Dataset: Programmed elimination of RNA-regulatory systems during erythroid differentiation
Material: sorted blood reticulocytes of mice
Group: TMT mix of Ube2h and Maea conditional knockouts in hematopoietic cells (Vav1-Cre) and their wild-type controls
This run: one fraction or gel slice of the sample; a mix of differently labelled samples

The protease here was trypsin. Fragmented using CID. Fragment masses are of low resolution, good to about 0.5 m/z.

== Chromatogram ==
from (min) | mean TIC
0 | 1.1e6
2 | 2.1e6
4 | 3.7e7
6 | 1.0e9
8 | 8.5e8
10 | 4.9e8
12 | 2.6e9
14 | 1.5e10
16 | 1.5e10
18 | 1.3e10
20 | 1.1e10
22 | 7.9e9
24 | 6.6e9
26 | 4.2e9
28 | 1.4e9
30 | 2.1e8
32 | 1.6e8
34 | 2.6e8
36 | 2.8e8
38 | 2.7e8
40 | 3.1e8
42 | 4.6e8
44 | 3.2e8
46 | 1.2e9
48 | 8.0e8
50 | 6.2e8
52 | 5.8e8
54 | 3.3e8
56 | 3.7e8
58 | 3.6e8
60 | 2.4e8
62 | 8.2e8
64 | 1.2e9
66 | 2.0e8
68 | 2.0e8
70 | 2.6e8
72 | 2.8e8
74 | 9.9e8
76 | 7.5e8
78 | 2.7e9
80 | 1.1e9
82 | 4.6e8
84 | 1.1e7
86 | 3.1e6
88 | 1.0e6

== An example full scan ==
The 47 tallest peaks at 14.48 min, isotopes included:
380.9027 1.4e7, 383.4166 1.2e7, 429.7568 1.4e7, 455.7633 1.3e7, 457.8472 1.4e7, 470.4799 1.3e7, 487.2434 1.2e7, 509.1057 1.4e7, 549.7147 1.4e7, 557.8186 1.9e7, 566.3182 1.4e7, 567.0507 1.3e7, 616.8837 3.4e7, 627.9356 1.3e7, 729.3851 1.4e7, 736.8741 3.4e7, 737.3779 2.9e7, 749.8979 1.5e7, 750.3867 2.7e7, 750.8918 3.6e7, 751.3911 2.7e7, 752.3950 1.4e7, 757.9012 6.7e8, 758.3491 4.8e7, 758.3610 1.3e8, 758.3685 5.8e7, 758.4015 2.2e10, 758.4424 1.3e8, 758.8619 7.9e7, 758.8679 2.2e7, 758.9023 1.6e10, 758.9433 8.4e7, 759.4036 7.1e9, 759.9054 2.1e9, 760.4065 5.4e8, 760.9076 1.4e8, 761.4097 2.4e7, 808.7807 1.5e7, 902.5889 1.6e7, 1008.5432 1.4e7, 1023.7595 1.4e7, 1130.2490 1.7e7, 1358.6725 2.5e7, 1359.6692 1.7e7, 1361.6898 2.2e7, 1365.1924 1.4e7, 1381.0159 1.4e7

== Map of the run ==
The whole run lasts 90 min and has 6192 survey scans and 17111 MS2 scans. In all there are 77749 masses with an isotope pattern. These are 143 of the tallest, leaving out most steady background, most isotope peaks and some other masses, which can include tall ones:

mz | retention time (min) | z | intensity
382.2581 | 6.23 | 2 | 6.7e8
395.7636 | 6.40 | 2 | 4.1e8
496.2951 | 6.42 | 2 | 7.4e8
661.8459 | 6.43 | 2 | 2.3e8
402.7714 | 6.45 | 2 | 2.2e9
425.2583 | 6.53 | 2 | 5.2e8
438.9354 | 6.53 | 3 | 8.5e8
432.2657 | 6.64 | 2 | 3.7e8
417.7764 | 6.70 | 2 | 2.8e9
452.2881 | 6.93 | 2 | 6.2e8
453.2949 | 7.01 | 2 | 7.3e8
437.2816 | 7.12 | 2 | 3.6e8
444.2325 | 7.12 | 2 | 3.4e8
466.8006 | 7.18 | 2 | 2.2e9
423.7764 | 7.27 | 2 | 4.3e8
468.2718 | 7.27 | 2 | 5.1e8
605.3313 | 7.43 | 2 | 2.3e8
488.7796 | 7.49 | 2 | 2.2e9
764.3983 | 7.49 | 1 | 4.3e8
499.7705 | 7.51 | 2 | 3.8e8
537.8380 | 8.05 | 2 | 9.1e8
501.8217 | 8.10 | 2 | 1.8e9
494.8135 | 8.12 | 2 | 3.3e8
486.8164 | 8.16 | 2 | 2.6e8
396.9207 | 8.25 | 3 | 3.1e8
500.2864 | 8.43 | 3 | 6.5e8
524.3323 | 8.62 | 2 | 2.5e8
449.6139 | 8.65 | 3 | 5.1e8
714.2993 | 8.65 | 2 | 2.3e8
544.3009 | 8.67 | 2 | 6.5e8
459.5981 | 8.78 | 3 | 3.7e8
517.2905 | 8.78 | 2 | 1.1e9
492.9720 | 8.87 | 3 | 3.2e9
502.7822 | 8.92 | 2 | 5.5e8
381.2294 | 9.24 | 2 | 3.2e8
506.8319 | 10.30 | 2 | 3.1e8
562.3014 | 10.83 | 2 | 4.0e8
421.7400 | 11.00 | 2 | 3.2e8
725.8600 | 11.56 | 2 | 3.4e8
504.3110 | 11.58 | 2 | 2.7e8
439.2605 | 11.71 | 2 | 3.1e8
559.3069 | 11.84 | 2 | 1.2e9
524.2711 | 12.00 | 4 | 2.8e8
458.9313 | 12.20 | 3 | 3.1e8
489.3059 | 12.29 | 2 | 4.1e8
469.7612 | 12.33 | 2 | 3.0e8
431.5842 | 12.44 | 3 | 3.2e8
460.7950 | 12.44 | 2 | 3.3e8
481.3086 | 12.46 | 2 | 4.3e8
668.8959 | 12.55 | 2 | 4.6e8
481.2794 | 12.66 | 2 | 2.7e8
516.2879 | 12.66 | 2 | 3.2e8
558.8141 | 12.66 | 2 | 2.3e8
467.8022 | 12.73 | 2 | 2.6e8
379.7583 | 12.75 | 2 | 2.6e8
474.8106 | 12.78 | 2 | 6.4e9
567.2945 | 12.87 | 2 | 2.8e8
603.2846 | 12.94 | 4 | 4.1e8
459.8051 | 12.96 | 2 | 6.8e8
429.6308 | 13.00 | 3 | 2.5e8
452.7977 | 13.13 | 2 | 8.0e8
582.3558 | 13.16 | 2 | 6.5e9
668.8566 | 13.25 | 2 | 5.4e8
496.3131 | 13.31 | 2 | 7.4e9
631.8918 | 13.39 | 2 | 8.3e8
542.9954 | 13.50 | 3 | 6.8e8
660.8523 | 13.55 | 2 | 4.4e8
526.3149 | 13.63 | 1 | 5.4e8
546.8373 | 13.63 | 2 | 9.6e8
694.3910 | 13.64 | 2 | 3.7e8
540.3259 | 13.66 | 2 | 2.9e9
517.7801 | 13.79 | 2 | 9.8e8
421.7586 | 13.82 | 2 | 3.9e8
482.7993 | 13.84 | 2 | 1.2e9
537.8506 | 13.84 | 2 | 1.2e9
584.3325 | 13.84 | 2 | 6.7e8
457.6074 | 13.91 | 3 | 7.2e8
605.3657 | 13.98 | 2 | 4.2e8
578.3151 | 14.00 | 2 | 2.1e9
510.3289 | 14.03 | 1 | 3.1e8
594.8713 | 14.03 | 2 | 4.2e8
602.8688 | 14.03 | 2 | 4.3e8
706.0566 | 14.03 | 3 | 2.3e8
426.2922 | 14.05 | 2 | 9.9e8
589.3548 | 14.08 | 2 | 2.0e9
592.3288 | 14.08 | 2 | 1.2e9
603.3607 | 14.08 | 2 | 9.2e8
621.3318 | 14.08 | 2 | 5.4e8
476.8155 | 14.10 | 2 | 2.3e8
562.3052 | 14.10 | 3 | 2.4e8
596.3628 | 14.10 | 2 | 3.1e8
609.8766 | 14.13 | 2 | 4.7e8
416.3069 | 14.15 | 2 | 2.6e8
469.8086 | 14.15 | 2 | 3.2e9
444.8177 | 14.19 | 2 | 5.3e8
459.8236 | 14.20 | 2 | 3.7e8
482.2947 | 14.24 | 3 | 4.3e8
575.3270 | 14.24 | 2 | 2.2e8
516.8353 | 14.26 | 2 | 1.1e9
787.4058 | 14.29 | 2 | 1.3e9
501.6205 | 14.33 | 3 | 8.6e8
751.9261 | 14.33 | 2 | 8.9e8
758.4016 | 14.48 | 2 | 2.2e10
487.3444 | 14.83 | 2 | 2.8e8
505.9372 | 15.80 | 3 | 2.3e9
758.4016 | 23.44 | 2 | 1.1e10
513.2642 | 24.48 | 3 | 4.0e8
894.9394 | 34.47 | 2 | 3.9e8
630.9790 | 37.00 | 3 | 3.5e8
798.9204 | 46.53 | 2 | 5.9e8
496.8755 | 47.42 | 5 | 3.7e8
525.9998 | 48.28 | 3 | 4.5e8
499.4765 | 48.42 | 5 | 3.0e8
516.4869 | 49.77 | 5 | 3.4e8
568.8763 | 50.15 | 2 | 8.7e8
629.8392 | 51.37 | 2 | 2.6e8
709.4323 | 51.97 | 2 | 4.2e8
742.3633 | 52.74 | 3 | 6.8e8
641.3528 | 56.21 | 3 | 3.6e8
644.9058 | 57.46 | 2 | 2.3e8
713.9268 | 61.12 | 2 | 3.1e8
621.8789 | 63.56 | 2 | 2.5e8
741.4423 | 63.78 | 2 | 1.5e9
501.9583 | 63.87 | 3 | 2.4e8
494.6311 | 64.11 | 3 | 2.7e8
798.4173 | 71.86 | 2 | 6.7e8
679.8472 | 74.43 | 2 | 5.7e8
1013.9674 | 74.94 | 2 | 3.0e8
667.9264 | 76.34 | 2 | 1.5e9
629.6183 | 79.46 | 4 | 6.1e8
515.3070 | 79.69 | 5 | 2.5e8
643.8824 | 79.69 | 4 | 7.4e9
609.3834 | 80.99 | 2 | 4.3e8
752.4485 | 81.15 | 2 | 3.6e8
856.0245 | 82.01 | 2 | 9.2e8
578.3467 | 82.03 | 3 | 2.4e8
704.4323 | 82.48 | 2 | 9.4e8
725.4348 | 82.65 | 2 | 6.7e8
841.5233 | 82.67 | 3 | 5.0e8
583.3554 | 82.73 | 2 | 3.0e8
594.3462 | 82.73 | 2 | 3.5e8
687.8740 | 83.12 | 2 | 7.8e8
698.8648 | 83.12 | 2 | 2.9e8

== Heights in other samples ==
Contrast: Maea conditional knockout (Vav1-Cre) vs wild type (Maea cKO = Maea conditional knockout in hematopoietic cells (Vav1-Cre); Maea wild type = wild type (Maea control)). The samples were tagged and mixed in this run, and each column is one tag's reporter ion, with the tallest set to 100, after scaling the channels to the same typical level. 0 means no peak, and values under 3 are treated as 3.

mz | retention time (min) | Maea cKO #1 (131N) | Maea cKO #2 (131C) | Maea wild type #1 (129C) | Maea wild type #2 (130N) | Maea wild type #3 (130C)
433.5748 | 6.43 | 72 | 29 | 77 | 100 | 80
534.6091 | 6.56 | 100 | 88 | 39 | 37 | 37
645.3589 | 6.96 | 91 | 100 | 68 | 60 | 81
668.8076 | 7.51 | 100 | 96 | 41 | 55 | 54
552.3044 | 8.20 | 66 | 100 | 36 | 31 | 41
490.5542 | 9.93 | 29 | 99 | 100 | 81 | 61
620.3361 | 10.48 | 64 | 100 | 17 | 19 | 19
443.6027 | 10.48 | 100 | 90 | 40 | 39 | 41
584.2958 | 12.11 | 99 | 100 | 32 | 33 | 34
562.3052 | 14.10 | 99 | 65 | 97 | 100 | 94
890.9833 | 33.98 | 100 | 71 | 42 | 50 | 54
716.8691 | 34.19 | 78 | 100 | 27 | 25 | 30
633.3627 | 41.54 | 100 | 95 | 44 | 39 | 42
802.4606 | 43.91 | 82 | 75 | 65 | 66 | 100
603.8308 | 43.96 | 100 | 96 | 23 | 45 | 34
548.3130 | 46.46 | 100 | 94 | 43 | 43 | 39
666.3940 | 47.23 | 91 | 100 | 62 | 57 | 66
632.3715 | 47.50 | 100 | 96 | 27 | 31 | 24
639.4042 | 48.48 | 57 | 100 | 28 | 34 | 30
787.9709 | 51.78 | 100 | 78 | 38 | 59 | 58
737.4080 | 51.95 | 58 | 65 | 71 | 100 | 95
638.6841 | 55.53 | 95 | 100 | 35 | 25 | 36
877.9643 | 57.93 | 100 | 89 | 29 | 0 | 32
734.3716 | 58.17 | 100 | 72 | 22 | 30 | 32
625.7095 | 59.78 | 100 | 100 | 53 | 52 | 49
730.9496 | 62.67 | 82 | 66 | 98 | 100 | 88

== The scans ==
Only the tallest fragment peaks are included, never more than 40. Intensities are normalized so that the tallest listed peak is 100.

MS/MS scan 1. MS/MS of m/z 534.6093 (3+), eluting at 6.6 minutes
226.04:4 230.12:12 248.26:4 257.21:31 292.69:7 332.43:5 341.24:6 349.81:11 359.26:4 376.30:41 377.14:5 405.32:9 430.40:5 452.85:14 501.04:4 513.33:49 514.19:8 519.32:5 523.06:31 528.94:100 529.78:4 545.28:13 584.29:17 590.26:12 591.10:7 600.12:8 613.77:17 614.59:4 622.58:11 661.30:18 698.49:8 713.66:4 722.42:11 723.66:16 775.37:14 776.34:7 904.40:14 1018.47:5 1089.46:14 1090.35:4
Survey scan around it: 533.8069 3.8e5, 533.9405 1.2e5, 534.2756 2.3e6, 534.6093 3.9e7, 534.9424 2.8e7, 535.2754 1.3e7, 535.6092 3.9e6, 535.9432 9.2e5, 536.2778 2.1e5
Annotation: y1 +K[+229.1629] 376.30 | y2 +H 513.33 | y2++ 257.21 | y3 +A 584.29 | y3++ 292.69 | y4 +N 698.49 | y4++ 349.81 | y9++ 622.58 | b2 +[+229.1629]-EA 430.40 | b3 +C[+57.0215] 590.26 | b4 +A 661.30 | b5 +N 775.37 | b6 +E 904.40 | b6++ 452.85 | b7 +N 1018.47 | b8 +A 1089.46 | b8++ 545.28 | y5-H2O++ 405.32 | precursor-H2O+++ 528.94 | y1 isotope 377.14 | y2 isotope 514.19 | b5 isotope 776.34 | b8 isotope 1090.35
Possible peptides:
1. [+229.1629]-EAC[+57.0215]ANENAHK[+229.1629] (99%)
From: RNA-binding protein FXR1 (Fxr1, Q61584)

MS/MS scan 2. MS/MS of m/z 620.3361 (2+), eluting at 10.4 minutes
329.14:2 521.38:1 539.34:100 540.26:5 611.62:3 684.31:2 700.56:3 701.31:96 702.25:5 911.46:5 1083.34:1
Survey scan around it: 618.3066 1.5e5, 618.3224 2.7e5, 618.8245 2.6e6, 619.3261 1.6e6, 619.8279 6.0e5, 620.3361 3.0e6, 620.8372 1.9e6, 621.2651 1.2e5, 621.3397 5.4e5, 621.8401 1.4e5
Annotation: y3 +PGR 329.14 | y5 +PL 539.34 | b4 701.31 | b6 +PL 911.46 | y5-H2O 521.38 | b4-NH3 684.31 | y5 isotope 540.26 | b4 isotope 702.25
Possible peptides:
1. [+229.1629]-NQNDPLPGR (90%)
From: Cold shock domain-containing protein E1 (Csde1, Q91W50)

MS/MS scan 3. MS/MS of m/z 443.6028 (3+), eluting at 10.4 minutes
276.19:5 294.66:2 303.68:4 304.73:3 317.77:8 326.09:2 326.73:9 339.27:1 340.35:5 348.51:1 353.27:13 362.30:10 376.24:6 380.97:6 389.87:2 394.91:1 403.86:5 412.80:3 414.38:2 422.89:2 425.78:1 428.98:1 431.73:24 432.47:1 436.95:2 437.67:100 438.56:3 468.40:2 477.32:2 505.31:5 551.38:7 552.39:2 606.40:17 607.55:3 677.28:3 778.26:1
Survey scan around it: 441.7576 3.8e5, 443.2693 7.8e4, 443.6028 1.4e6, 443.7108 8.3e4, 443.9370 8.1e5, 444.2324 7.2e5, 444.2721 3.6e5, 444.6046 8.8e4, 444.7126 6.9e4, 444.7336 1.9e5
Annotation: y1 +K[+229.1629] 376.24 | y2 +E 505.31 | y3 +T 606.40 | y3++ 303.68 | y4 +A 677.28 | y5++ +T 389.87 | b3 +[+229.1629]-ALH 551.38 | b3++ 276.19 | b4++ +T 326.73 | b5++ +A 362.30 | b6++ +T 412.80 | b7++ +E 477.32 | b4-H2O++ 317.77 | b5-H2O++ 353.27 | b6-H2O++ 403.86 | precursor-H2O+++ 437.67 | b3 isotope 552.39 | y3 isotope 607.55
Possible peptides:
1. [+229.1629]-ALHTATEK[+229.1629] (99%)
From: CAP-Gly domain-containing linker protein 1 (Clip1, Q922J3)

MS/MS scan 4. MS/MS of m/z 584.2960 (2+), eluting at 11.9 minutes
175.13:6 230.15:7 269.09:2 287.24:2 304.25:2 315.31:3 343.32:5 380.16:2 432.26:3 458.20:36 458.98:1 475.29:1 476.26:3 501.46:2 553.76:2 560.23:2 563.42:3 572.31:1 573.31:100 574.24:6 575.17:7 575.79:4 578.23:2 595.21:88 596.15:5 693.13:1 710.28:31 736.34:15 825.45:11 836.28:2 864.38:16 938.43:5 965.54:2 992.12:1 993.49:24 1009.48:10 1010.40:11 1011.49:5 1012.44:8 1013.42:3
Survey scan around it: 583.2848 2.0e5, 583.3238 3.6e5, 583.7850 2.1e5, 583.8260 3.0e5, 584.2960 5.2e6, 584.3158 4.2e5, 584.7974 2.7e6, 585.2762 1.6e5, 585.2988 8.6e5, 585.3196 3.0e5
Annotation: y1 +R 175.13 | y2 +E 304.25 | y3 +Q 432.26 | y4 +Y 595.21 | y5 +D 710.28 | y6 +D 825.45 | b1 +[+229.1629]-L 343.32 | b2 +D 458.20 | b3 +D 573.31 | b4 +Y 736.34 | b5 +Q 864.38 | b6 +E 993.49 | y2-NH3 287.24 | a1 315.31 | b3 isotope 574.24 | y4 isotope 596.15
Possible peptides:
1. [+229.1629]-LDDYQER (99%)
From: Caprin-1 (Caprin1, Q60865)

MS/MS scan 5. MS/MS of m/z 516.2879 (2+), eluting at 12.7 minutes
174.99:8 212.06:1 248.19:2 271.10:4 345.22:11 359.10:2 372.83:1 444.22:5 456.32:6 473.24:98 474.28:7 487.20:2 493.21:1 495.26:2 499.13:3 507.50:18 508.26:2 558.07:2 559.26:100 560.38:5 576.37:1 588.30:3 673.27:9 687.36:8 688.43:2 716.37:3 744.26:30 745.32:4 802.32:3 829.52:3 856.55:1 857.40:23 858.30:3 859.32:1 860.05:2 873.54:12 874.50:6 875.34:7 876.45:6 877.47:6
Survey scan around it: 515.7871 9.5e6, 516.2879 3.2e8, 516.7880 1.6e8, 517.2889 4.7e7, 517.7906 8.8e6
Annotation: y1 +R 174.99 | y3 +AL 359.10 | y4 +N 473.24 | y5 +D 588.30 | y6 +V 687.36 | b1 +[+229.1629]-D 345.22 | b2 +V 444.22 | b3 +D 559.26 | b4 +N 673.27 | b5 +A 744.26 | b6 +L 857.40 | y2-NH3 271.10 | a5 716.37 | a6 829.52 | precursor-H2O++ 507.50 | y4 isotope 474.28 | b3 isotope 560.38 | y6 isotope 688.43 | b5 isotope 745.32 | b6 isotope 858.30
Possible peptides:
1. [+229.1629]-DVDNALR (99%)
From: Talin-1 (Tln1, P26039)

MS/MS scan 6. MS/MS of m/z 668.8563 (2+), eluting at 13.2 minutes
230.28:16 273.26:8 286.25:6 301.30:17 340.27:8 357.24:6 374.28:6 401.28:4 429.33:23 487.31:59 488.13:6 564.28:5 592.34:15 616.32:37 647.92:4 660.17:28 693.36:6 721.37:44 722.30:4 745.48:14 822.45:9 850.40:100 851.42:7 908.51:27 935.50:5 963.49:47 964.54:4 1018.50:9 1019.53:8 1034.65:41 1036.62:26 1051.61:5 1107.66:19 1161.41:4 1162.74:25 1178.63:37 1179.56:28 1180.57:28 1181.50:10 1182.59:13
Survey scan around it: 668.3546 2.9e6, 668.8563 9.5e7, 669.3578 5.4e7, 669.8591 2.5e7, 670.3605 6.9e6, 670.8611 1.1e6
Annotation: y3 +AQR 374.28 | y4 +I 487.31 | y5 +E 616.32 | y6 +E 745.48 | y7 +Y 908.51 | y8 +Q 1036.62 | b1 +[+229.1629]-A 301.30 | b2 +Q 429.33 | b3 +Y 592.34 | b4 +E 721.37 | b5 +E 850.40 | b6 +I 963.49 | b7 +A 1034.65 | b8 +Q 1162.74 | y2-NH3 286.25 | y3-NH3 357.24 | y8-H2O 1018.50 | a1 273.26 | a2 401.28 | a3 564.28 | a4 693.36 | a5 822.45 | a6 935.50 | precursor-H2O++ 660.17 | y4 isotope 488.13 | b4 isotope 722.30 | b5 isotope 851.42 | b6 isotope 964.54
Possible peptides:
1. [+229.1629]-AQYEEIAQR (99%)
From: Keratin, type II cytoskeletal 2 epidermal (KRT2, P35908, Homo sapiens) (or a close relative), a common contaminant

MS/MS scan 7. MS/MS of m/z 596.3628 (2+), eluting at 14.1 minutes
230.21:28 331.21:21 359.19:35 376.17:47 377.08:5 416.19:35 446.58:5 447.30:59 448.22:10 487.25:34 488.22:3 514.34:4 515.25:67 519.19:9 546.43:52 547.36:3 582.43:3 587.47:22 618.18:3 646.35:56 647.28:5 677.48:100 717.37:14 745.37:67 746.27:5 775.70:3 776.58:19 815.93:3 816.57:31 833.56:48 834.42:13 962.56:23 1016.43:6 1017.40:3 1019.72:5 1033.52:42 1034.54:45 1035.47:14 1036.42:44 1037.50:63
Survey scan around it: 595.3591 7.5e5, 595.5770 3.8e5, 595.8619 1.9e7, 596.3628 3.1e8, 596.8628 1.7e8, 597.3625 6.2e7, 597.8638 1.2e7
Annotation: y1 +K[+229.1629] 376.17 | y2 +A 447.30 | y3 +V 546.43 | y4 +M 677.48 | y5 +V 776.58 | y6 +G 833.56 | b1 +[+229.1629]-E 359.19 | b2 +G 416.19 | b3 +V 515.25 | b4 +M 646.35 | b5 +V 745.37 | b6 +A 816.57 | a1 331.21 | a3 487.25 | a5 717.37 | precursor-H2O++ 587.47 | y1 isotope 377.08 | y2 isotope 448.22 | y3 isotope 547.36 | b4 isotope 647.28 | b5 isotope 746.27 | y6 isotope 834.42
Possible peptides:
1. [+229.1629]-EGVMVAK[+229.1629] (99%)
From: Small ribosomal subunit protein eS10 (Rps10, P63325) (or a close relative)

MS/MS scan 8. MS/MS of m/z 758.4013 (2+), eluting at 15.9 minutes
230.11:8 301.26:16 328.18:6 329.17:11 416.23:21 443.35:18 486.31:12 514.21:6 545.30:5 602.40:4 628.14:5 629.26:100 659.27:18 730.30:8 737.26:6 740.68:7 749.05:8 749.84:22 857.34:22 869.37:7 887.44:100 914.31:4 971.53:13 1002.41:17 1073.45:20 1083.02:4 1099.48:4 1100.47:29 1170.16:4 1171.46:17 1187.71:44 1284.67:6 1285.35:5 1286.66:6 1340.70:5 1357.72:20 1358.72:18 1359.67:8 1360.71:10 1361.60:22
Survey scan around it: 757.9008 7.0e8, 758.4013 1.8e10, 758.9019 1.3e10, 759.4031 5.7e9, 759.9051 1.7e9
Annotation: y4 416.23 | y5 +E 545.30 | y6 +G 602.40 | y7 +G 659.27 | y9 +EV 887.44 | y10 +D 1002.41 | y11 +A 1073.45 | y12 +N 1187.71 | b1 +[+229.1629]-V 329.17 | b2 +N 443.35 | b3 +A 514.21 | b4 +D 629.26 | b6 +EV 857.34 | b7 +G 914.31 | b8 +G 971.53 | b9 +E 1100.47 | b10 +A 1171.46 | b11 +L 1284.67 | y3-NH3 328.18 | y9-H2O 869.37 | a1 301.26 | a3 486.31 | a5 730.30
Possible peptides:
1. [+229.1629]-VNADEVGGEALGR (99%)
From: a variant or close relative of Hemoglobin subunit beta-1 (Hbb-b1, P02088)

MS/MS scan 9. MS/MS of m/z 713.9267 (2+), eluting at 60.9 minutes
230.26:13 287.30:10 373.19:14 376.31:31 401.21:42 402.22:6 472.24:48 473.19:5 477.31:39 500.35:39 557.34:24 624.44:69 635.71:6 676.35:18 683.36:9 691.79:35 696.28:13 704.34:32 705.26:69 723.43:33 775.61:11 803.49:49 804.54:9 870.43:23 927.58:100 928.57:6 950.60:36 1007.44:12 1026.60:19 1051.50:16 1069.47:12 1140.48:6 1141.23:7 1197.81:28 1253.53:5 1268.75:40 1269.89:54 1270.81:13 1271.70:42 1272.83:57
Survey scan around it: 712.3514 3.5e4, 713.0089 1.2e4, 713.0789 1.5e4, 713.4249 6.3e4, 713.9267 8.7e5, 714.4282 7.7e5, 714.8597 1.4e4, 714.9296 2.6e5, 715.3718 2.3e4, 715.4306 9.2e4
Annotation: y1 +K[+229.1629] 376.31 | y2 +T 477.31 | y3 +F 624.44 | y4 +V 723.43 | y5 +F 870.43 | y6 +G 927.58 | y7 +V 1026.60 | y8 +N 1140.48 | b1 +[+229.1629]-G 287.30 | b2 +N 401.21 | b3 +V 500.35 | b4 +G 557.34 | b5 +F 704.34 | b6 +V 803.49 | b7 +F 950.60 | b8 +T 1051.50 | a2 373.19 | a3 472.24 | a5 676.35 | precursor-H2O++ 705.26 | b2 isotope 402.22 | b6 isotope 804.54 | y6 isotope 928.57
Possible peptides:
1. [+229.1629]-GNVGFVFTK[+229.1629] (99%)
From: Large ribosomal subunit protein uL10 (Rplp0, P14869) (or a close relative)

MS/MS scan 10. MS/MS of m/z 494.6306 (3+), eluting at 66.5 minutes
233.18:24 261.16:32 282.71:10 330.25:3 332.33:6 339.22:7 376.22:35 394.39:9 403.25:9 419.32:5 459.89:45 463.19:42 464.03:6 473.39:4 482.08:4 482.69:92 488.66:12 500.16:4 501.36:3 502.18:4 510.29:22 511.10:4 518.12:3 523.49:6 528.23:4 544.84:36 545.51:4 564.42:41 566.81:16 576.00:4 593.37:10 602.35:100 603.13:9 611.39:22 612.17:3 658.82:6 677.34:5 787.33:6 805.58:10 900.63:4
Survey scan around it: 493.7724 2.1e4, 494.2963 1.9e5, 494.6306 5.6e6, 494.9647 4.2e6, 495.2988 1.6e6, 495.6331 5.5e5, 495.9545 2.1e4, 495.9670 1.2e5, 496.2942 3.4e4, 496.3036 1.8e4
Annotation: y1 +K[+229.1629] 376.22 | y2 +S 463.19 | y3 +T 564.42 | y3++ 282.71 | y4 +L 677.34 | y4++ 339.22 | y7++ +STV 482.69 | y9++ +SV 576.00 | y10++ +A 611.39 | b2 +FL 261.16 | b3 +A 332.33 | b4 +S 419.32 | b8 805.58 | b8++ 403.25 | b9++ +L 459.89 | b10++ +T 510.29 | y8-H2O++ 523.49 | y9-H2O++ 566.81 | b8-H2O++ 394.39 | b9-H2O 900.63 | b11-H2O++ 544.84 | a2 233.18 | precursor-H2O+++ 488.66 | y2 isotope 464.03
Possible peptides:
1. FLASVSTVLTSK[+229.1629] (50%)
2. FIASVSTVLTSK[+229.1629] (50%)
These differ only by I and L, which have the same mass.
From: Hemoglobin subunit alpha (Hba, P01942) (or a close relative)

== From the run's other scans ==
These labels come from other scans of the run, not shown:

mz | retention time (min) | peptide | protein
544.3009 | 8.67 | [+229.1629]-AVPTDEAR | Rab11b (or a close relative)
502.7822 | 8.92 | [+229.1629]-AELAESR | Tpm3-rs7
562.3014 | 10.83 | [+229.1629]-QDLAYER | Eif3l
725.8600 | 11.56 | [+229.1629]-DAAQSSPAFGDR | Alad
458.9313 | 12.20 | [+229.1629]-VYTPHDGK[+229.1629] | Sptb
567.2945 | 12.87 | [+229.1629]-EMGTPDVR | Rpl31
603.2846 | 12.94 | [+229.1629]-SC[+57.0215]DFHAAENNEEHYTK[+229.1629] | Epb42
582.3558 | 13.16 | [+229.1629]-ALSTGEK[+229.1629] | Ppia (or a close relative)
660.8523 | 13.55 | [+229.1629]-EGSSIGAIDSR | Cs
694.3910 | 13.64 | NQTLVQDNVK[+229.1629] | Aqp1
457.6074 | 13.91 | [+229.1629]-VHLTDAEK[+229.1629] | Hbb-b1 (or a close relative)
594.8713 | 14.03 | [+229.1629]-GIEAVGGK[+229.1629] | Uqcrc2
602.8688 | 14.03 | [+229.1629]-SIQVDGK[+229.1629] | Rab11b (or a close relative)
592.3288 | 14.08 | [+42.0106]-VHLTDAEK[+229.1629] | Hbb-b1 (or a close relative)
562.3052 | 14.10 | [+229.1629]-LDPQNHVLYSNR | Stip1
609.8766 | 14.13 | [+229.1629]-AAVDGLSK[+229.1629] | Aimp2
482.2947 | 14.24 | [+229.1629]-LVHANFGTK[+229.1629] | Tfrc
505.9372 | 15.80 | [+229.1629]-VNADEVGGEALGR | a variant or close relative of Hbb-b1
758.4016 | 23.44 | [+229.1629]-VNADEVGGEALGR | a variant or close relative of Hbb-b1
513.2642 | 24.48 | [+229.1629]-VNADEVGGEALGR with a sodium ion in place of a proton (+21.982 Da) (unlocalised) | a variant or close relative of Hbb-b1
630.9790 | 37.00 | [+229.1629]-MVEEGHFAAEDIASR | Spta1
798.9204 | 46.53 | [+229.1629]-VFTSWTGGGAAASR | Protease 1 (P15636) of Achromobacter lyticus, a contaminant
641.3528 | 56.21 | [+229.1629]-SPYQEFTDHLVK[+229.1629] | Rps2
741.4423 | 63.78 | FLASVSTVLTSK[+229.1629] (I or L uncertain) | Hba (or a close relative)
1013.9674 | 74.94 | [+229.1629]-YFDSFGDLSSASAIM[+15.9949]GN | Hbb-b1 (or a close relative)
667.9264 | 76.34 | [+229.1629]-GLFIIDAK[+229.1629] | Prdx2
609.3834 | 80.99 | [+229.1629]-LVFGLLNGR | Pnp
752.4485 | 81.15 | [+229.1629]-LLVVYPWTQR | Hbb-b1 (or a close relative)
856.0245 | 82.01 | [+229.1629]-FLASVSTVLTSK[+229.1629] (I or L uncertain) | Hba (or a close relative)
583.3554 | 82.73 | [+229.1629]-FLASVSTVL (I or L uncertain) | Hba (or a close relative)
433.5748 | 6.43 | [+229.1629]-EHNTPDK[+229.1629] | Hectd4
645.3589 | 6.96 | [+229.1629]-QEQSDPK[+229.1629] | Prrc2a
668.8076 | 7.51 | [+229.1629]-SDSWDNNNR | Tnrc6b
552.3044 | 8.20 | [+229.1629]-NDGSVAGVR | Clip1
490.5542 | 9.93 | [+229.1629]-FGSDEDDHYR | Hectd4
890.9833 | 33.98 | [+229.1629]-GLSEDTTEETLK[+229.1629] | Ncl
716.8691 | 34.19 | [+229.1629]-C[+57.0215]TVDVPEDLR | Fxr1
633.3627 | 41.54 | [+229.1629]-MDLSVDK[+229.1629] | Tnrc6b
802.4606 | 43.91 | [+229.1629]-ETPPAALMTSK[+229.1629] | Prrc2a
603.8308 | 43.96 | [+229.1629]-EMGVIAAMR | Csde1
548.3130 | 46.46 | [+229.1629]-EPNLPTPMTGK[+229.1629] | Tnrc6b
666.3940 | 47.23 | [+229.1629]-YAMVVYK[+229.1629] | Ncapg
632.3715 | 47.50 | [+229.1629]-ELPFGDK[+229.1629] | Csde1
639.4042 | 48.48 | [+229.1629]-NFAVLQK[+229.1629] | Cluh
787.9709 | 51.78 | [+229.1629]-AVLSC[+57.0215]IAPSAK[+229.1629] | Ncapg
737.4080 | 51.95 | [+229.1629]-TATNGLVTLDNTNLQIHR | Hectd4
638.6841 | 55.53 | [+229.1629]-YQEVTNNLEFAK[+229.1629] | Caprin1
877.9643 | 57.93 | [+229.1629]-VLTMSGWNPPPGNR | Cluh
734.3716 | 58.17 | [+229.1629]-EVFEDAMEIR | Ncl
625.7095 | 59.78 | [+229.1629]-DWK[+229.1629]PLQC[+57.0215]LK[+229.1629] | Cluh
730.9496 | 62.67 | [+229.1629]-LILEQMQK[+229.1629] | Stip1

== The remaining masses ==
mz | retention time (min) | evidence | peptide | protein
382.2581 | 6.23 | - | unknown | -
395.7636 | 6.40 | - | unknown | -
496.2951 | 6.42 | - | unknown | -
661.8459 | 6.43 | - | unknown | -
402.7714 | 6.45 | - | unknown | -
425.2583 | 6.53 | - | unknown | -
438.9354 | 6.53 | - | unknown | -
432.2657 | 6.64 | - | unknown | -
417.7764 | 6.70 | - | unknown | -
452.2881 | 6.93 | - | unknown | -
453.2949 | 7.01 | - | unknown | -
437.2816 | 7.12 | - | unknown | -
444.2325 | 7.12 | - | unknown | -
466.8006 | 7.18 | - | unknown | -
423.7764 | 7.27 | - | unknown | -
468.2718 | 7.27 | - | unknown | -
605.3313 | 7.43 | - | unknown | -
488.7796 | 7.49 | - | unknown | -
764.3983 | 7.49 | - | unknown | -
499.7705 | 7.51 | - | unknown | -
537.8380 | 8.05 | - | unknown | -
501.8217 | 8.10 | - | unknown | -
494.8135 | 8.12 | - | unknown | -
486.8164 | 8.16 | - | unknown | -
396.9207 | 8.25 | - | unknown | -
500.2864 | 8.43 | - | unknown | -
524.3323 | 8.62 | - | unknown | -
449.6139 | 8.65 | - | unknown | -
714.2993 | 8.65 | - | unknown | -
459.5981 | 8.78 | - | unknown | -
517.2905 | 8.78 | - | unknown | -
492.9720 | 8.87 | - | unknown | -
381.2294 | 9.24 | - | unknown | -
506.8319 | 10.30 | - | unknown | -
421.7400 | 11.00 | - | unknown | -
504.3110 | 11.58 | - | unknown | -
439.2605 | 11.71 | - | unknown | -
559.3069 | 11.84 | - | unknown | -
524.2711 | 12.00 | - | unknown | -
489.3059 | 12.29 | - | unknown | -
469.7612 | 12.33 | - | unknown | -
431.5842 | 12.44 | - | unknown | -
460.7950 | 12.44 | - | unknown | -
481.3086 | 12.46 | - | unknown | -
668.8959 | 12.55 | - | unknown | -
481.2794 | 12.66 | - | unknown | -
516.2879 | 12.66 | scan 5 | [+229.1629]-DVDNALR | Tln1
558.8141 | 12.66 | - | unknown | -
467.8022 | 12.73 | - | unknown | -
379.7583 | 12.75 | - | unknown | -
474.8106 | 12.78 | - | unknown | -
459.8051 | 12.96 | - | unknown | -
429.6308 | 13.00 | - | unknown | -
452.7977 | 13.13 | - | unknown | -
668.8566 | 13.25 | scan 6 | [+229.1629]-AQYEEIAQR | KRT2 of Homo sapiens (or a close relative), a contaminant
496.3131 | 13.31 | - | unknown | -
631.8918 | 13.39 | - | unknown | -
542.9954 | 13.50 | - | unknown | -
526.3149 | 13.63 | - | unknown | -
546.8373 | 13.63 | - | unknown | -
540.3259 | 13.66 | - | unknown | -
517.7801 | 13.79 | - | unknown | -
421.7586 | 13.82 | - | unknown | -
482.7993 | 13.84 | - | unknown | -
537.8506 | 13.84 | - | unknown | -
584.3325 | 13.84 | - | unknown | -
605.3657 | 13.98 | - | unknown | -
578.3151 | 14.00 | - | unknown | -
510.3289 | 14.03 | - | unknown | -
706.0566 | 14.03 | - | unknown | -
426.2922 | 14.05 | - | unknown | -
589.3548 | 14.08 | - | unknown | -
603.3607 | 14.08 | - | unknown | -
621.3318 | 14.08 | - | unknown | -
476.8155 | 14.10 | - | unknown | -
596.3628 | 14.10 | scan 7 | [+229.1629]-EGVMVAK[+229.1629] | Rps10 (or a close relative)
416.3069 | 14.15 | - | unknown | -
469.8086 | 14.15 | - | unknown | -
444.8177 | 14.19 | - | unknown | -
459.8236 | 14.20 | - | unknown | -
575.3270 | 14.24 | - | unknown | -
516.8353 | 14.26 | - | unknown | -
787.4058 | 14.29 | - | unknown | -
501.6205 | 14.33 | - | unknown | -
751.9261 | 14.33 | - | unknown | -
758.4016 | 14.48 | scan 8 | [+229.1629]-VNADEVGGEALGR | a variant or close relative of Hbb-b1
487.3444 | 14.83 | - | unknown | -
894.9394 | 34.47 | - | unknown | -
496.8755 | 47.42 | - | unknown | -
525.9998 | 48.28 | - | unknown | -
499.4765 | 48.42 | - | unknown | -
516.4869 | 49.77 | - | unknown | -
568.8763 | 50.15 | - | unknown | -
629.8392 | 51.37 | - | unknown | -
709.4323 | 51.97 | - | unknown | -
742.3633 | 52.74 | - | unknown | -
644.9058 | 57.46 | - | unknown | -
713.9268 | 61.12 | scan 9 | [+229.1629]-GNVGFVFTK[+229.1629] | Rplp0 (or a close relative)
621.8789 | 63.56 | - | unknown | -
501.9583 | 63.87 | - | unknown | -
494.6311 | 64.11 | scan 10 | FLASVSTVLTSK[+229.1629] (I or L uncertain) | Hba (or a close relative)
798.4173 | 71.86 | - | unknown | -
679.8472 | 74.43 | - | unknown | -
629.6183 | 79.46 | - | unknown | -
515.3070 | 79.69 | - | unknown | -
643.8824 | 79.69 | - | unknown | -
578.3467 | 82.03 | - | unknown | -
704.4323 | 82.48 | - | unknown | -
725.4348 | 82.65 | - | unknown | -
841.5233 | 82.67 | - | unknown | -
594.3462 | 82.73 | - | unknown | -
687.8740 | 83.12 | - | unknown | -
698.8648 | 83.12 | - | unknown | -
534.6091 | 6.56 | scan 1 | [+229.1629]-EAC[+57.0215]ANENAHK[+229.1629] | Fxr1
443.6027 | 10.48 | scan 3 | [+229.1629]-ALHTATEK[+229.1629] | Clip1
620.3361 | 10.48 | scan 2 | [+229.1629]-NQNDPLPGR | Csde1
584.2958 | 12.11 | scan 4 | [+229.1629]-LDDYQER | Caprin1

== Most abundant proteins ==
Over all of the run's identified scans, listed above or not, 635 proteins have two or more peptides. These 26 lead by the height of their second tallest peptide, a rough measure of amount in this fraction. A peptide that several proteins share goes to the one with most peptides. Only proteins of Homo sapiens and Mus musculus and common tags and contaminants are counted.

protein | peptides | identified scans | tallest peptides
Hemoglobin subunit beta-1 (Hbb-b1, P02088) | 30 | 144 | 2.2e10 1.2e9 3.6e8
Transferrin receptor protein 1 (Tfrc, Q62351) | 11 | 15 | 8.3e8 4.3e8 3.7e8
Ras-related protein Rab-11B (Rab11b, P46638) (or a close relative) | 3 | 3 | 6.5e8 4.3e8 5.8e6
Spectrin alpha chain, erythrocytic 1 (Spta1, P08032) | 23 | 39 | 4.6e8 3.5e8 1.7e8
Spectrin beta chain, erythrocytic (Sptb, P15508) | 22 | 28 | 9.1e8 3.1e8 2.3e8
Hemoglobin subunit alpha (Hba, P01942) | 20 | 64 | 1.5e9 3.0e8 1.0e8
Peroxiredoxin-2 (Prdx2, Q61171) | 6 | 17 | 1.5e9 1.7e8 4.5e7
GTP-binding nuclear protein Ran (Ran, P62827) | 2 | 2 | 1.7e8 1.6e8
Heat shock cognate 71 kDa protein (Hspa8, P63017) | 10 | 16 | 1.8e8 1.5e8 1.4e7
Small ribosomal subunit protein uS5 (Rps2, P25444) | 3 | 5 | 3.6e8 1.5e8 2.7e6
Eukaryotic translation initiation factor 3 subunit L (Eif3l, Q8QZY1) | 4 | 5 | 4.0e8 1.4e8 2.5e7
Large ribosomal subunit protein uL10 (Rplp0, P14869) (or a close relative) | 3 | 4 | 3.1e8 1.4e8 9.5e5
Elongation factor 2 (Eef2, P58252) | 3 | 9 | 1.9e8 1.3e8 5.8e5
Stress-induced-phosphoprotein 1 (Stip1, Q60864) | 6 | 8 | 2.4e8 1.3e8 1.2e8
Eukaryotic translation initiation factor 3 subunit A (Eif3a, P23116) | 8 | 17 | 1.3e8 1.2e8 1.0e8
Keratin, type II cytoskeletal 2 epidermal (KRT2, P35908, Homo sapiens), a common contaminant | 8 | 9 | 5.4e8 1.2e8 1.2e7
Talin-1 (Tln1, P26039) | 11 | 14 | 3.2e8 1.1e8 2.6e7
Protein 4.1 (Epb41, P48193) | 7 | 11 | 1.5e8 1.0e8 1.0e7
Large ribosomal subunit protein eL6 (Rpl6, P47911) | 4 | 7 | 1.3e8 1.0e8 3.1e6
Catalase (Cat, P24270) | 3 | 5 | 1.8e8 9.7e7 3.4e6
Ubiquitin-like modifier-activating enzyme 1 (Uba1, Q02053) | 8 | 8 | 9.7e7 9.0e7 8.4e6
Large ribosomal subunit protein eL8 (Rpl7a, P12970) | 2 | 3 | 1.3e8 8.6e7
Large ribosomal subunit protein uL3 (Rpl3, P27659) | 4 | 8 | 1.4e8 8.5e7 7.2e7
Ubiquitin carboxyl-terminal hydrolase 15 (Usp15, Q8R5H1) | 6 | 6 | 8.6e7 8.3e7 5.1e7
Guanine deaminase (Gda, Q9R111) | 3 | 3 | 1.2e8 7.4e7 1.0e6
Monocarboxylate transporter 1 (Slc16a1, P53986) | 3 | 3 | 1.6e8 7.3e7 1.0e7

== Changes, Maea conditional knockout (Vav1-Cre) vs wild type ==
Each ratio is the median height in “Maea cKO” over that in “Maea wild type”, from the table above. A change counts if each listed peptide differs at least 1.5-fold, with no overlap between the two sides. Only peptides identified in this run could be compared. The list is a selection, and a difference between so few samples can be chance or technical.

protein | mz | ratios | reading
Cold shock domain-containing protein E1 (Csde1, Q91W50) | 620.3361, 632.3715, 603.8308 | 4.3, 3.6, 2.9 | up in Maea cKO
RNA-binding protein FXR1 (Fxr1, Q61584) | 534.6091, 716.8691 | 2.5, 3.3 | up in Maea cKO
Caprin-1 (Caprin1, Q60865) | 584.2958, 638.6841 | 3, 2.8 | up in Maea cKO
Clustered mitochondria protein homolog (Cluh, Q5SW19) | 639.4042, 625.7095, 877.9643 | 2.6, 1.9, 3.3 | up in Maea cKO
CAP-Gly domain-containing linker protein 1 (Clip1, Q922J3) | 443.6027, 552.3044 | 2.4, 2.3 | up in Maea cKO
Nucleolin (Ncl, P09405) | 734.3716, 890.9833 | 2.9, 1.7 | up in Maea cKO
Trinucleotide repeat-containing gene 6B protein (Tnrc6b, Q8BKI2) | 668.8076, 633.3627, 548.3130 | 1.8, 2.3, 2.3 | up in Maea cKO
Non-SMC condensin I complex, subunit G (Ncapg, E9PWG6) | 666.3940, 787.9709 | 1.54, 1.53 | up in Maea cKO
Protein PRRC2A (Prrc2a, Q7TSC1) | 645.3589, 802.4606 | 1.4, 1.2 | no clear difference
Stress-induced-phosphoprotein 1 (Stip1, Q60864) | 562.3052, 730.9496 | 0.85, 0.76 | no clear difference
HECT domain E3 ubiquitin protein ligase 4 (Hectd4, E9Q2E4) | 490.5542, 737.4080, 433.5748 | 0.79, 0.65, 0.63 | no clear difference

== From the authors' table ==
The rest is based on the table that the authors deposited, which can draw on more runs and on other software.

== Protein levels in sorted blood reticulocytes of mice lacking Ube2h or Maea in blood cells, with matched controls (1 to 108 of 216) ==

Reticulocytes, the last nucleus-free stage before mature red blood cells, were sorted from the blood of mice in which either Ube2h or Maea was deleted in blood-forming cells with Vav1-Cre, and from wild-type controls for each line. MAEA is a core RING subunit of the CTLH (GID) multisubunit ubiquitin ligase. UBE2H is the E2 enzyme that works with it. In late erythropoiesis this complex, directed by the induced adaptor YPEL5, marks many RNA-regulatory proteins for degradation.

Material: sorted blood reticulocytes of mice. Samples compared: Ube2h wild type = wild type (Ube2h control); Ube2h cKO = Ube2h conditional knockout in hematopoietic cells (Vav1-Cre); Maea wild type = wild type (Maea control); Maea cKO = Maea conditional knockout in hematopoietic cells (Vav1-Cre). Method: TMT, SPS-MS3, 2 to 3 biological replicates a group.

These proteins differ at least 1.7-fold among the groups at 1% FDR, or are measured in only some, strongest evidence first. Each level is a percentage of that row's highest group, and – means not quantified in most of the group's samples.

* Ube2h (Ubiquitin-conjugating enzyme E2 H) [Ube2h wild type = 52, Ube2h cKO = <1, Maea wild type = 100, Maea cKO = 56]
* Tns1 (Tensin-1) [Ube2h wild type = 9, Ube2h cKO = 69, Maea wild type = 8, Maea cKO = 100]
* Maea (E3 ubiquitin-protein transferase MAEA) [Ube2h wild type = 70, Ube2h cKO = 100, Maea wild type = 80, Maea cKO = 3]
* Mkln1 (Muskelin) [Ube2h wild type = 12, Ube2h cKO = 59, Maea wild type = 11, Maea cKO = 100]
* Aamp (Angio-associated migratory protein) [Ube2h wild type = 11, Ube2h cKO = 49, Maea wild type = 7, Maea cKO = 100]
* Sec14l1 (SEC14-like protein 1) [Ube2h wild type = 9, Ube2h cKO = 19, Maea wild type = 8, Maea cKO = 100]
* Tjp1 (Tight junction protein 1) [Ube2h wild type = 21, Ube2h cKO = 91, Maea wild type = 18, Maea cKO = 100]
* Nufip2 (FMR1-interacting protein NUFIP2) [Ube2h wild type = 20, Ube2h cKO = 81, Maea wild type = 20, Maea cKO = 100]
* Pum1 (Pumilio homolog 1) [Ube2h wild type = 27, Ube2h cKO = 90, Maea wild type = 22, Maea cKO = 100]
* Usp32 (Ubiquitin carboxyl-terminal hydrolase 32) [Ube2h wild type = 32, Ube2h cKO = 92, Maea wild type = 28, Maea cKO = 100]
* Caprin1 (Caprin-1) [Ube2h wild type = 32, Ube2h cKO = 100, Maea wild type = 27, Maea cKO = 98]
* Rmnd5a (E3 ubiquitin-protein ligase RMND5A) [Ube2h wild type = 93, Ube2h cKO = 100, Maea wild type = 93, Maea cKO = 24]
* Csde1 (Cold shock domain-containing protein E1) [Ube2h wild type = 27, Ube2h cKO = 95, Maea wild type = 25, Maea cKO = 100]
* Ubap2 (Ubiquitin-associated protein 2) [Ube2h wild type = 32, Ube2h cKO = 98, Maea wild type = 31, Maea cKO = 100]
* Uri1 (Unconventional prefoldin RPB5 interactor) [Ube2h wild type = 31, Ube2h cKO = 78, Maea wild type = 30, Maea cKO = 100]
* Lsm12 (Protein LSM12) [Ube2h wild type = 37, Ube2h cKO = 92, Maea wild type = 31, Maea cKO = 100]
* Edc3 (Enhancer of mRNA-decapping protein 3) [Ube2h wild type = 34, Ube2h cKO = 88, Maea wild type = 30, Maea cKO = 100]
* Otud4 (OTU domain-containing protein 4) [Ube2h wild type = 35, Ube2h cKO = 100, Maea wild type = 33, Maea cKO = 96]
* Atxn2l (Ataxin-2-like protein) [Ube2h wild type = 36, Ube2h cKO = 88, Maea wild type = 34, Maea cKO = 100]
* Ankhd1 (Ankyrin repeat and KH domain-containing 1) [Ube2h wild type = 37, Ube2h cKO = 91, Maea wild type = 33, Maea cKO = 100]
* Cdk1 (Cyclin-dependent kinase 1) [Ube2h wild type = 18, Ube2h cKO = 34, Maea wild type = 17, Maea cKO = 100]
* Atxn2 (Ataxin-2) [Ube2h wild type = 32, Ube2h cKO = 86, Maea wild type = 35, Maea cKO = 100]
* Cks2 (Cyclin-dependent kinases regulatory subunit 2) [Ube2h wild type = 15, Ube2h cKO = 30, Maea wild type = 15, Maea cKO = 100]
* Clip1 (CAP-Gly domain-containing linker protein 1) [Ube2h wild type = 38, Ube2h cKO = 92, Maea wild type = 36, Maea cKO = 100]
* Ranbp9 (Ran-binding protein 9) [Ube2h wild type = 8, Ube2h cKO = 39, Maea wild type = 9, Maea cKO = 100]
* Ddx6 (Probable ATP-dependent RNA helicase DDX6) [Ube2h wild type = 36, Ube2h cKO = 81, Maea wild type = 32, Maea cKO = 100]
* Ppat (Amidophosphoribosyltransferase) [Ube2h wild type = 42, Ube2h cKO = 97, Maea wild type = 37, Maea cKO = 100]
* Camsap2 (Calmodulin-regulated spectrin-associated protein 2) [Ube2h wild type = 34, Ube2h cKO = 85, Maea wild type = 36, Maea cKO = 100]
* Rpap3 (RNA polymerase II-associated protein 3) [Ube2h wild type = 37, Ube2h cKO = 83, Maea wild type = 34, Maea cKO = 100]
* Ythdf1 (YTH domain-containing family protein 1) [Ube2h wild type = 39, Ube2h cKO = 100, Maea wild type = 36, Maea cKO = 93]
* Ncl (Nucleolin) [Ube2h wild type = 35, Ube2h cKO = 84, Maea wild type = 28, Maea cKO = 100]
* Dock11 (Dedicator of cytokinesis protein 11) [Ube2h wild type = 39, Ube2h cKO = 87, Maea wild type = 34, Maea cKO = 100]
* Cdk2 (Cyclin-dependent kinase 2) [Ube2h wild type = 33, Ube2h cKO = 69, Maea wild type = 31, Maea cKO = 100]
* Gid8 (Glucose-induced degradation protein 8 homolog) [Ube2h wild type = 39, Ube2h cKO = 91, Maea wild type = 38, Maea cKO = 100]
* Arfip1 (Arfaptin-1) [Ube2h wild type = 37, Ube2h cKO = 78, Maea wild type = 36, Maea cKO = 100]
* Fyb1 (FYN-binding protein 1) [Ube2h wild type = 36, Ube2h cKO = 86, Maea wild type = 38, Maea cKO = 100]
* Cluh (Clustered mitochondria protein homolog) [Ube2h wild type = 38, Ube2h cKO = 86, Maea wild type = 37, Maea cKO = 100]
* Tnrc6b (Trinucleotide repeat-containing gene 6B protein) [Ube2h wild type = 46, Ube2h cKO = 100, Maea wild type = 42, Maea cKO = 98]
* Fxr1 (RNA-binding protein FXR1) [Ube2h wild type = 43, Ube2h cKO = 80, Maea wild type = 38, Maea cKO = 100]
* Gemin5 (Gem-associated protein 5) [Ube2h wild type = 46, Ube2h cKO = 92, Maea wild type = 43, Maea cKO = 100]
* Ranbp10 (Ran-binding protein 10) [Ube2h wild type = 38, Ube2h cKO = 99, Maea wild type = 38, Maea cKO = 100]
* Helz (Probable helicase with zinc finger domain) [Ube2h wild type = 33, Ube2h cKO = 96, Maea wild type = 34, Maea cKO = 100]
* Hspbp1 (Hsp70-binding protein 1) [Ube2h wild type = 44, Ube2h cKO = 93, Maea wild type = 38, Maea cKO = 100]
* Txlna (Alpha-taxilin) [Ube2h wild type = 44, Ube2h cKO = 84, Maea wild type = 39, Maea cKO = 100]
* Dicer1 (Endoribonuclease Dicer) [Ube2h wild type = 44, Ube2h cKO = 96, Maea wild type = 39, Maea cKO = 100]
* Fxr2 (Fragile X mental retardation syndrome-related protein 2) [Ube2h wild type = 43, Ube2h cKO = 85, Maea wild type = 41, Maea cKO = 100]
* Snrpd3 (Small nuclear ribonucleoprotein Sm D3) [Ube2h wild type = 38, Ube2h cKO = 87, Maea wild type = 34, Maea cKO = 100]
* Cd2ap (CD2-associated protein) [Ube2h wild type = 44, Ube2h cKO = 96, Maea wild type = 48, Maea cKO = 100]
* Cd36 (Platelet glycoprotein 4) [Ube2h wild type = 94, Ube2h cKO = 57, Maea wild type = 100, Maea cKO = 29]
* G3bp2 (Ras GTPase-activating protein-binding protein 2) [Ube2h wild type = 45, Ube2h cKO = 81, Maea wild type = 43, Maea cKO = 100]
* Aftph (Aftiphilin) [Ube2h wild type = 44, Ube2h cKO = 98, Maea wild type = 42, Maea cKO = 100]
* Znf598 (E3 ubiquitin-protein ligase ZNF598) [Ube2h wild type = 47, Ube2h cKO = 95, Maea wild type = 47, Maea cKO = 100]
* Ubap2l (Ubiquitin-associated protein 2-like) [Ube2h wild type = 48, Ube2h cKO = 98, Maea wild type = 48, Maea cKO = 100]
* Gch1 (GTP cyclohydrolase 1) [Ube2h wild type = 38, Ube2h cKO = 100, Maea wild type = 37, Maea cKO = 89]
* Prxl2a (Peroxiredoxin-like 2 activated in M-CSF stimulated monocytes) [Ube2h wild type = 48, Ube2h cKO = 83, Maea wild type = 44, Maea cKO = 100]
* Bicd2 (Protein bicaudal D homolog 2) [Ube2h wild type = 45, Ube2h cKO = 74, Maea wild type = 42, Maea cKO = 100]
* Wdr26 (WD repeat-containing protein 26) [Ube2h wild type = 50, Ube2h cKO = 88, Maea wild type = 45, Maea cKO = 100]
* Mat2a (S-adenosylmethionine synthase isoform type-2) [Ube2h wild type = 43, Ube2h cKO = 84, Maea wild type = 44, Maea cKO = 100]
* Prrc2c (Protein PRRC2C) [Ube2h wild type = 46, Ube2h cKO = 90, Maea wild type = 45, Maea cKO = 100]
* Clasp2 (CLIP-associating protein 2) [Ube2h wild type = 49, Ube2h cKO = 87, Maea wild type = 44, Maea cKO = 100]
* Cnn3 (Calponin-3) [Ube2h wild type = 29, Ube2h cKO = 100, Maea wild type = 49, Maea cKO = 94]
* Rexo2 (Oligoribonuclease, mitochondrial) [Ube2h wild type = 45, Ube2h cKO = 93, Maea wild type = 44, Maea cKO = 100]
* Tdrd3 (Tudor domain-containing protein 3) [Ube2h wild type = 48, Ube2h cKO = 92, Maea wild type = 50, Maea cKO = 100]
* Strap (Serine-threonine kinase receptor-associated protein) [Ube2h wild type = 43, Ube2h cKO = 82, Maea wild type = 42, Maea cKO = 100]
* Adss2 (Adenylosuccinate synthetase isozyme 2) [Ube2h wild type = 46, Ube2h cKO = 87, Maea wild type = 47, Maea cKO = 100]
* Ube2b (Ubiquitin-conjugating enzyme E2 B) [Ube2h wild type = 89, Ube2h cKO = 46, Maea wild type = 100, Maea cKO = 47]
* Pih1d1 (PIH1 domain-containing protein 1) [Ube2h wild type = 40, Ube2h cKO = 100, Maea wild type = 39, Maea cKO = 97]
* Clasp1 (CLIP-associating protein 1) [Ube2h wild type = 46, Ube2h cKO = 83, Maea wild type = 47, Maea cKO = 100]
* Fryl (FRY-like transcription coactivator) [Ube2h wild type = 53, Ube2h cKO = 94, Maea wild type = 49, Maea cKO = 100]
* Golga2 (Golgin subfamily A member 2) [Ube2h wild type = 38, Ube2h cKO = 100, Maea wild type = 31, Maea cKO = 76]
* Sec24b (Sec24-related gene family, member B (S. cerevisiae)) [Ube2h wild type = 47, Ube2h cKO = 80, Maea wild type = 45, Maea cKO = 100]
* Tab2 (TGF-beta-activated kinase 1 and MAP3K7-binding protein 2) [Ube2h wild type = 49, Ube2h cKO = 99, Maea wild type = 43, Maea cKO = 100]
* Tfg (TFG protein) [Ube2h wild type = 56, Ube2h cKO = 100, Maea wild type = 47, Maea cKO = 94]
* Itch (E3 ubiquitin-protein ligase Itchy) [Ube2h wild type = 44, Ube2h cKO = 89, Maea wild type = 41, Maea cKO = 100]
* Gart (Trifunctional purine biosynthetic protein adenosine-3) [Ube2h wild type = 52, Ube2h cKO = 100, Maea wild type = 49, Maea cKO = 87]
* Pum2 (Pumilio homolog 2) [Ube2h wild type = 48, Ube2h cKO = 91, Maea wild type = 45, Maea cKO = 100]
* Upf1 (Regulator of nonsense transcripts 1) [Ube2h wild type = 51, Ube2h cKO = 100, Maea wild type = 47, Maea cKO = 96]
* Fip1l1 (Pre-mRNA 3'-end-processing factor FIP1) [Ube2h wild type = 45, Ube2h cKO = 92, Maea wild type = 50, Maea cKO = 100]
* Gemin2 (Gem-associated protein 2) [Ube2h wild type = 51, Ube2h cKO = 91, Maea wild type = 51, Maea cKO = 100]
* Oas3 (2'-5'-oligoadenylate synthase 3) [Ube2h wild type = 100, Ube2h cKO = 40, Maea wild type = 99, Maea cKO = 66]
* Hnrnpr (Heterogeneous nuclear ribonucleoprotein R) [Ube2h wild type = 53, Ube2h cKO = 86, Maea wild type = 53, Maea cKO = 100]
* Cnot1 (CCR4-NOT transcription complex subunit 1) [Ube2h wild type = 55, Ube2h cKO = 91, Maea wild type = 54, Maea cKO = 100]
* Zc3hav1 (Zinc finger CCCH-type antiviral protein 1) [Ube2h wild type = 57, Ube2h cKO = 100, Maea wild type = 53, Maea cKO = 94]
* Herc6 (E3 ISG15--protein ligase Herc6) [Ube2h wild type = 88, Ube2h cKO = 44, Maea wild type = 100, Maea cKO = 53]
* Fdps (Farnesyl pyrophosphate synthase) [Ube2h wild type = 52, Ube2h cKO = 100, Maea wild type = 41, Maea cKO = 96]
* Syncrip (Heterogeneous nuclear ribonucleoprotein Q) [Ube2h wild type = 53, Ube2h cKO = 94, Maea wild type = 53, Maea cKO = 100]
* Dcaf12 (DDB1- and CUL4-associated factor 12) [Ube2h wild type = 100, Ube2h cKO = 51, Maea wild type = 96, Maea cKO = 45]
* Micall2 (MICAL-like protein 2) [Ube2h wild type = 52, Ube2h cKO = 97, Maea wild type = 53, Maea cKO = 100]
* Cnot2 (CCR4-NOT transcription complex subunit 2) [Ube2h wild type = 53, Ube2h cKO = 99, Maea wild type = 49, Maea cKO = 100]
* Asns (Asparagine synthetase [glutamine-hydrolyzing]) [Ube2h wild type = 100, Ube2h cKO = 42, Maea wild type = 92, Maea cKO = 42]
* Gmps (GMP synthase [glutamine-hydrolyzing]) [Ube2h wild type = 53, Ube2h cKO = 99, Maea wild type = 51, Maea cKO = 100]
* Trim12c (Tripartite motif-containing 12C) [Ube2h wild type = 98, Ube2h cKO = 36, Maea wild type = 100, Maea cKO = 58]
* Prmt3 (Protein arginine N-methyltransferase 3) [Ube2h wild type = 56, Ube2h cKO = 87, Maea wild type = 48, Maea cKO = 100]
* Ypel5 (Protein yippee-like 5) [Ube2h wild type = 57, Ube2h cKO = 95, Maea wild type = 51, Maea cKO = 100]
* Cnot9 (CCR4-NOT transcription complex subunit 9) [Ube2h wild type = 52, Ube2h cKO = 88, Maea wild type = 51, Maea cKO = 100]
* Synrg (Synergin gamma) [Ube2h wild type = 53, Ube2h cKO = 81, Maea wild type = 48, Maea cKO = 100]
* Usp10 (Ubiquitin carboxyl-terminal hydrolase 10) [Ube2h wild type = 60, Ube2h cKO = 96, Maea wild type = 57, Maea cKO = 100]
* Nasp (Nuclear autoantigenic sperm protein) [Ube2h wild type = 49, Ube2h cKO = 71, Maea wild type = 45, Maea cKO = 100]
* Lrrfip2 (Leucine-rich repeat flightless-interacting protein 2) [Ube2h wild type = 46, Ube2h cKO = 82, Maea wild type = 56, Maea cKO = 100]
* Sorbs1 (Sorbin and SH3 domain-containing protein 1) [Ube2h wild type = 51, Ube2h cKO = 100, Maea wild type = 50, Maea cKO = 99]
* Top3b (DNA topoisomerase 3-beta-1) [Ube2h wild type = 51, Ube2h cKO = 90, Maea wild type = 50, Maea cKO = 100]
* Trim21 (E3 ubiquitin-protein ligase TRIM21) [Ube2h wild type = 81, Ube2h cKO = 40, Maea wild type = 100, Maea cKO = 60]
* Pan3 (PAN2-PAN3 deadenylation complex subunit Pan3) [Ube2h wild type = 48, Ube2h cKO = 95, Maea wild type = 49, Maea cKO = 100]
* Eif4enif1 (Eukaryotic translation initiation factor 4E transporter) [Ube2h wild type = 52, Ube2h cKO = 87, Maea wild type = 49, Maea cKO = 100]
* Mia3 (Transport and Golgi organization protein 1 homolog) [Ube2h wild type = 53, Ube2h cKO = 91, Maea wild type = 48, Maea cKO = 100]
* Cnot3 (CCR4-NOT transcription complex subunit 3) [Ube2h wild type = 56, Ube2h cKO = 100, Maea wild type = 58, Maea cKO = 98]
* Fubp1 (Far upstream element-binding protein 1) [Ube2h wild type = 55, Ube2h cKO = 87, Maea wild type = 53, Maea cKO = 100]
* Lgals9 (Galectin-9) [Ube2h wild type = 72, Ube2h cKO = 31, Maea wild type = 100, Maea cKO = 61]

Ube2h is nearly lost in Ube2h-deleted cells and Maea in Maea-deleted cells, and the CTLH subunit Rmnd5a also falls sharply when Maea is missing. Both knockouts accumulate stress-granule and P-body proteins such as Caprin1, Nufip2, Ddx6, Edc3, Ataxin-2, Pum1 and Ubap2l, along with CTLH components Muskelin and Ranbp9, and the rise is generally larger without Maea. The higher Cdk1 and Cks2 in Maea-deficient cells may partly reflect altered maturation of the sorted population rather than direct substrate stabilization.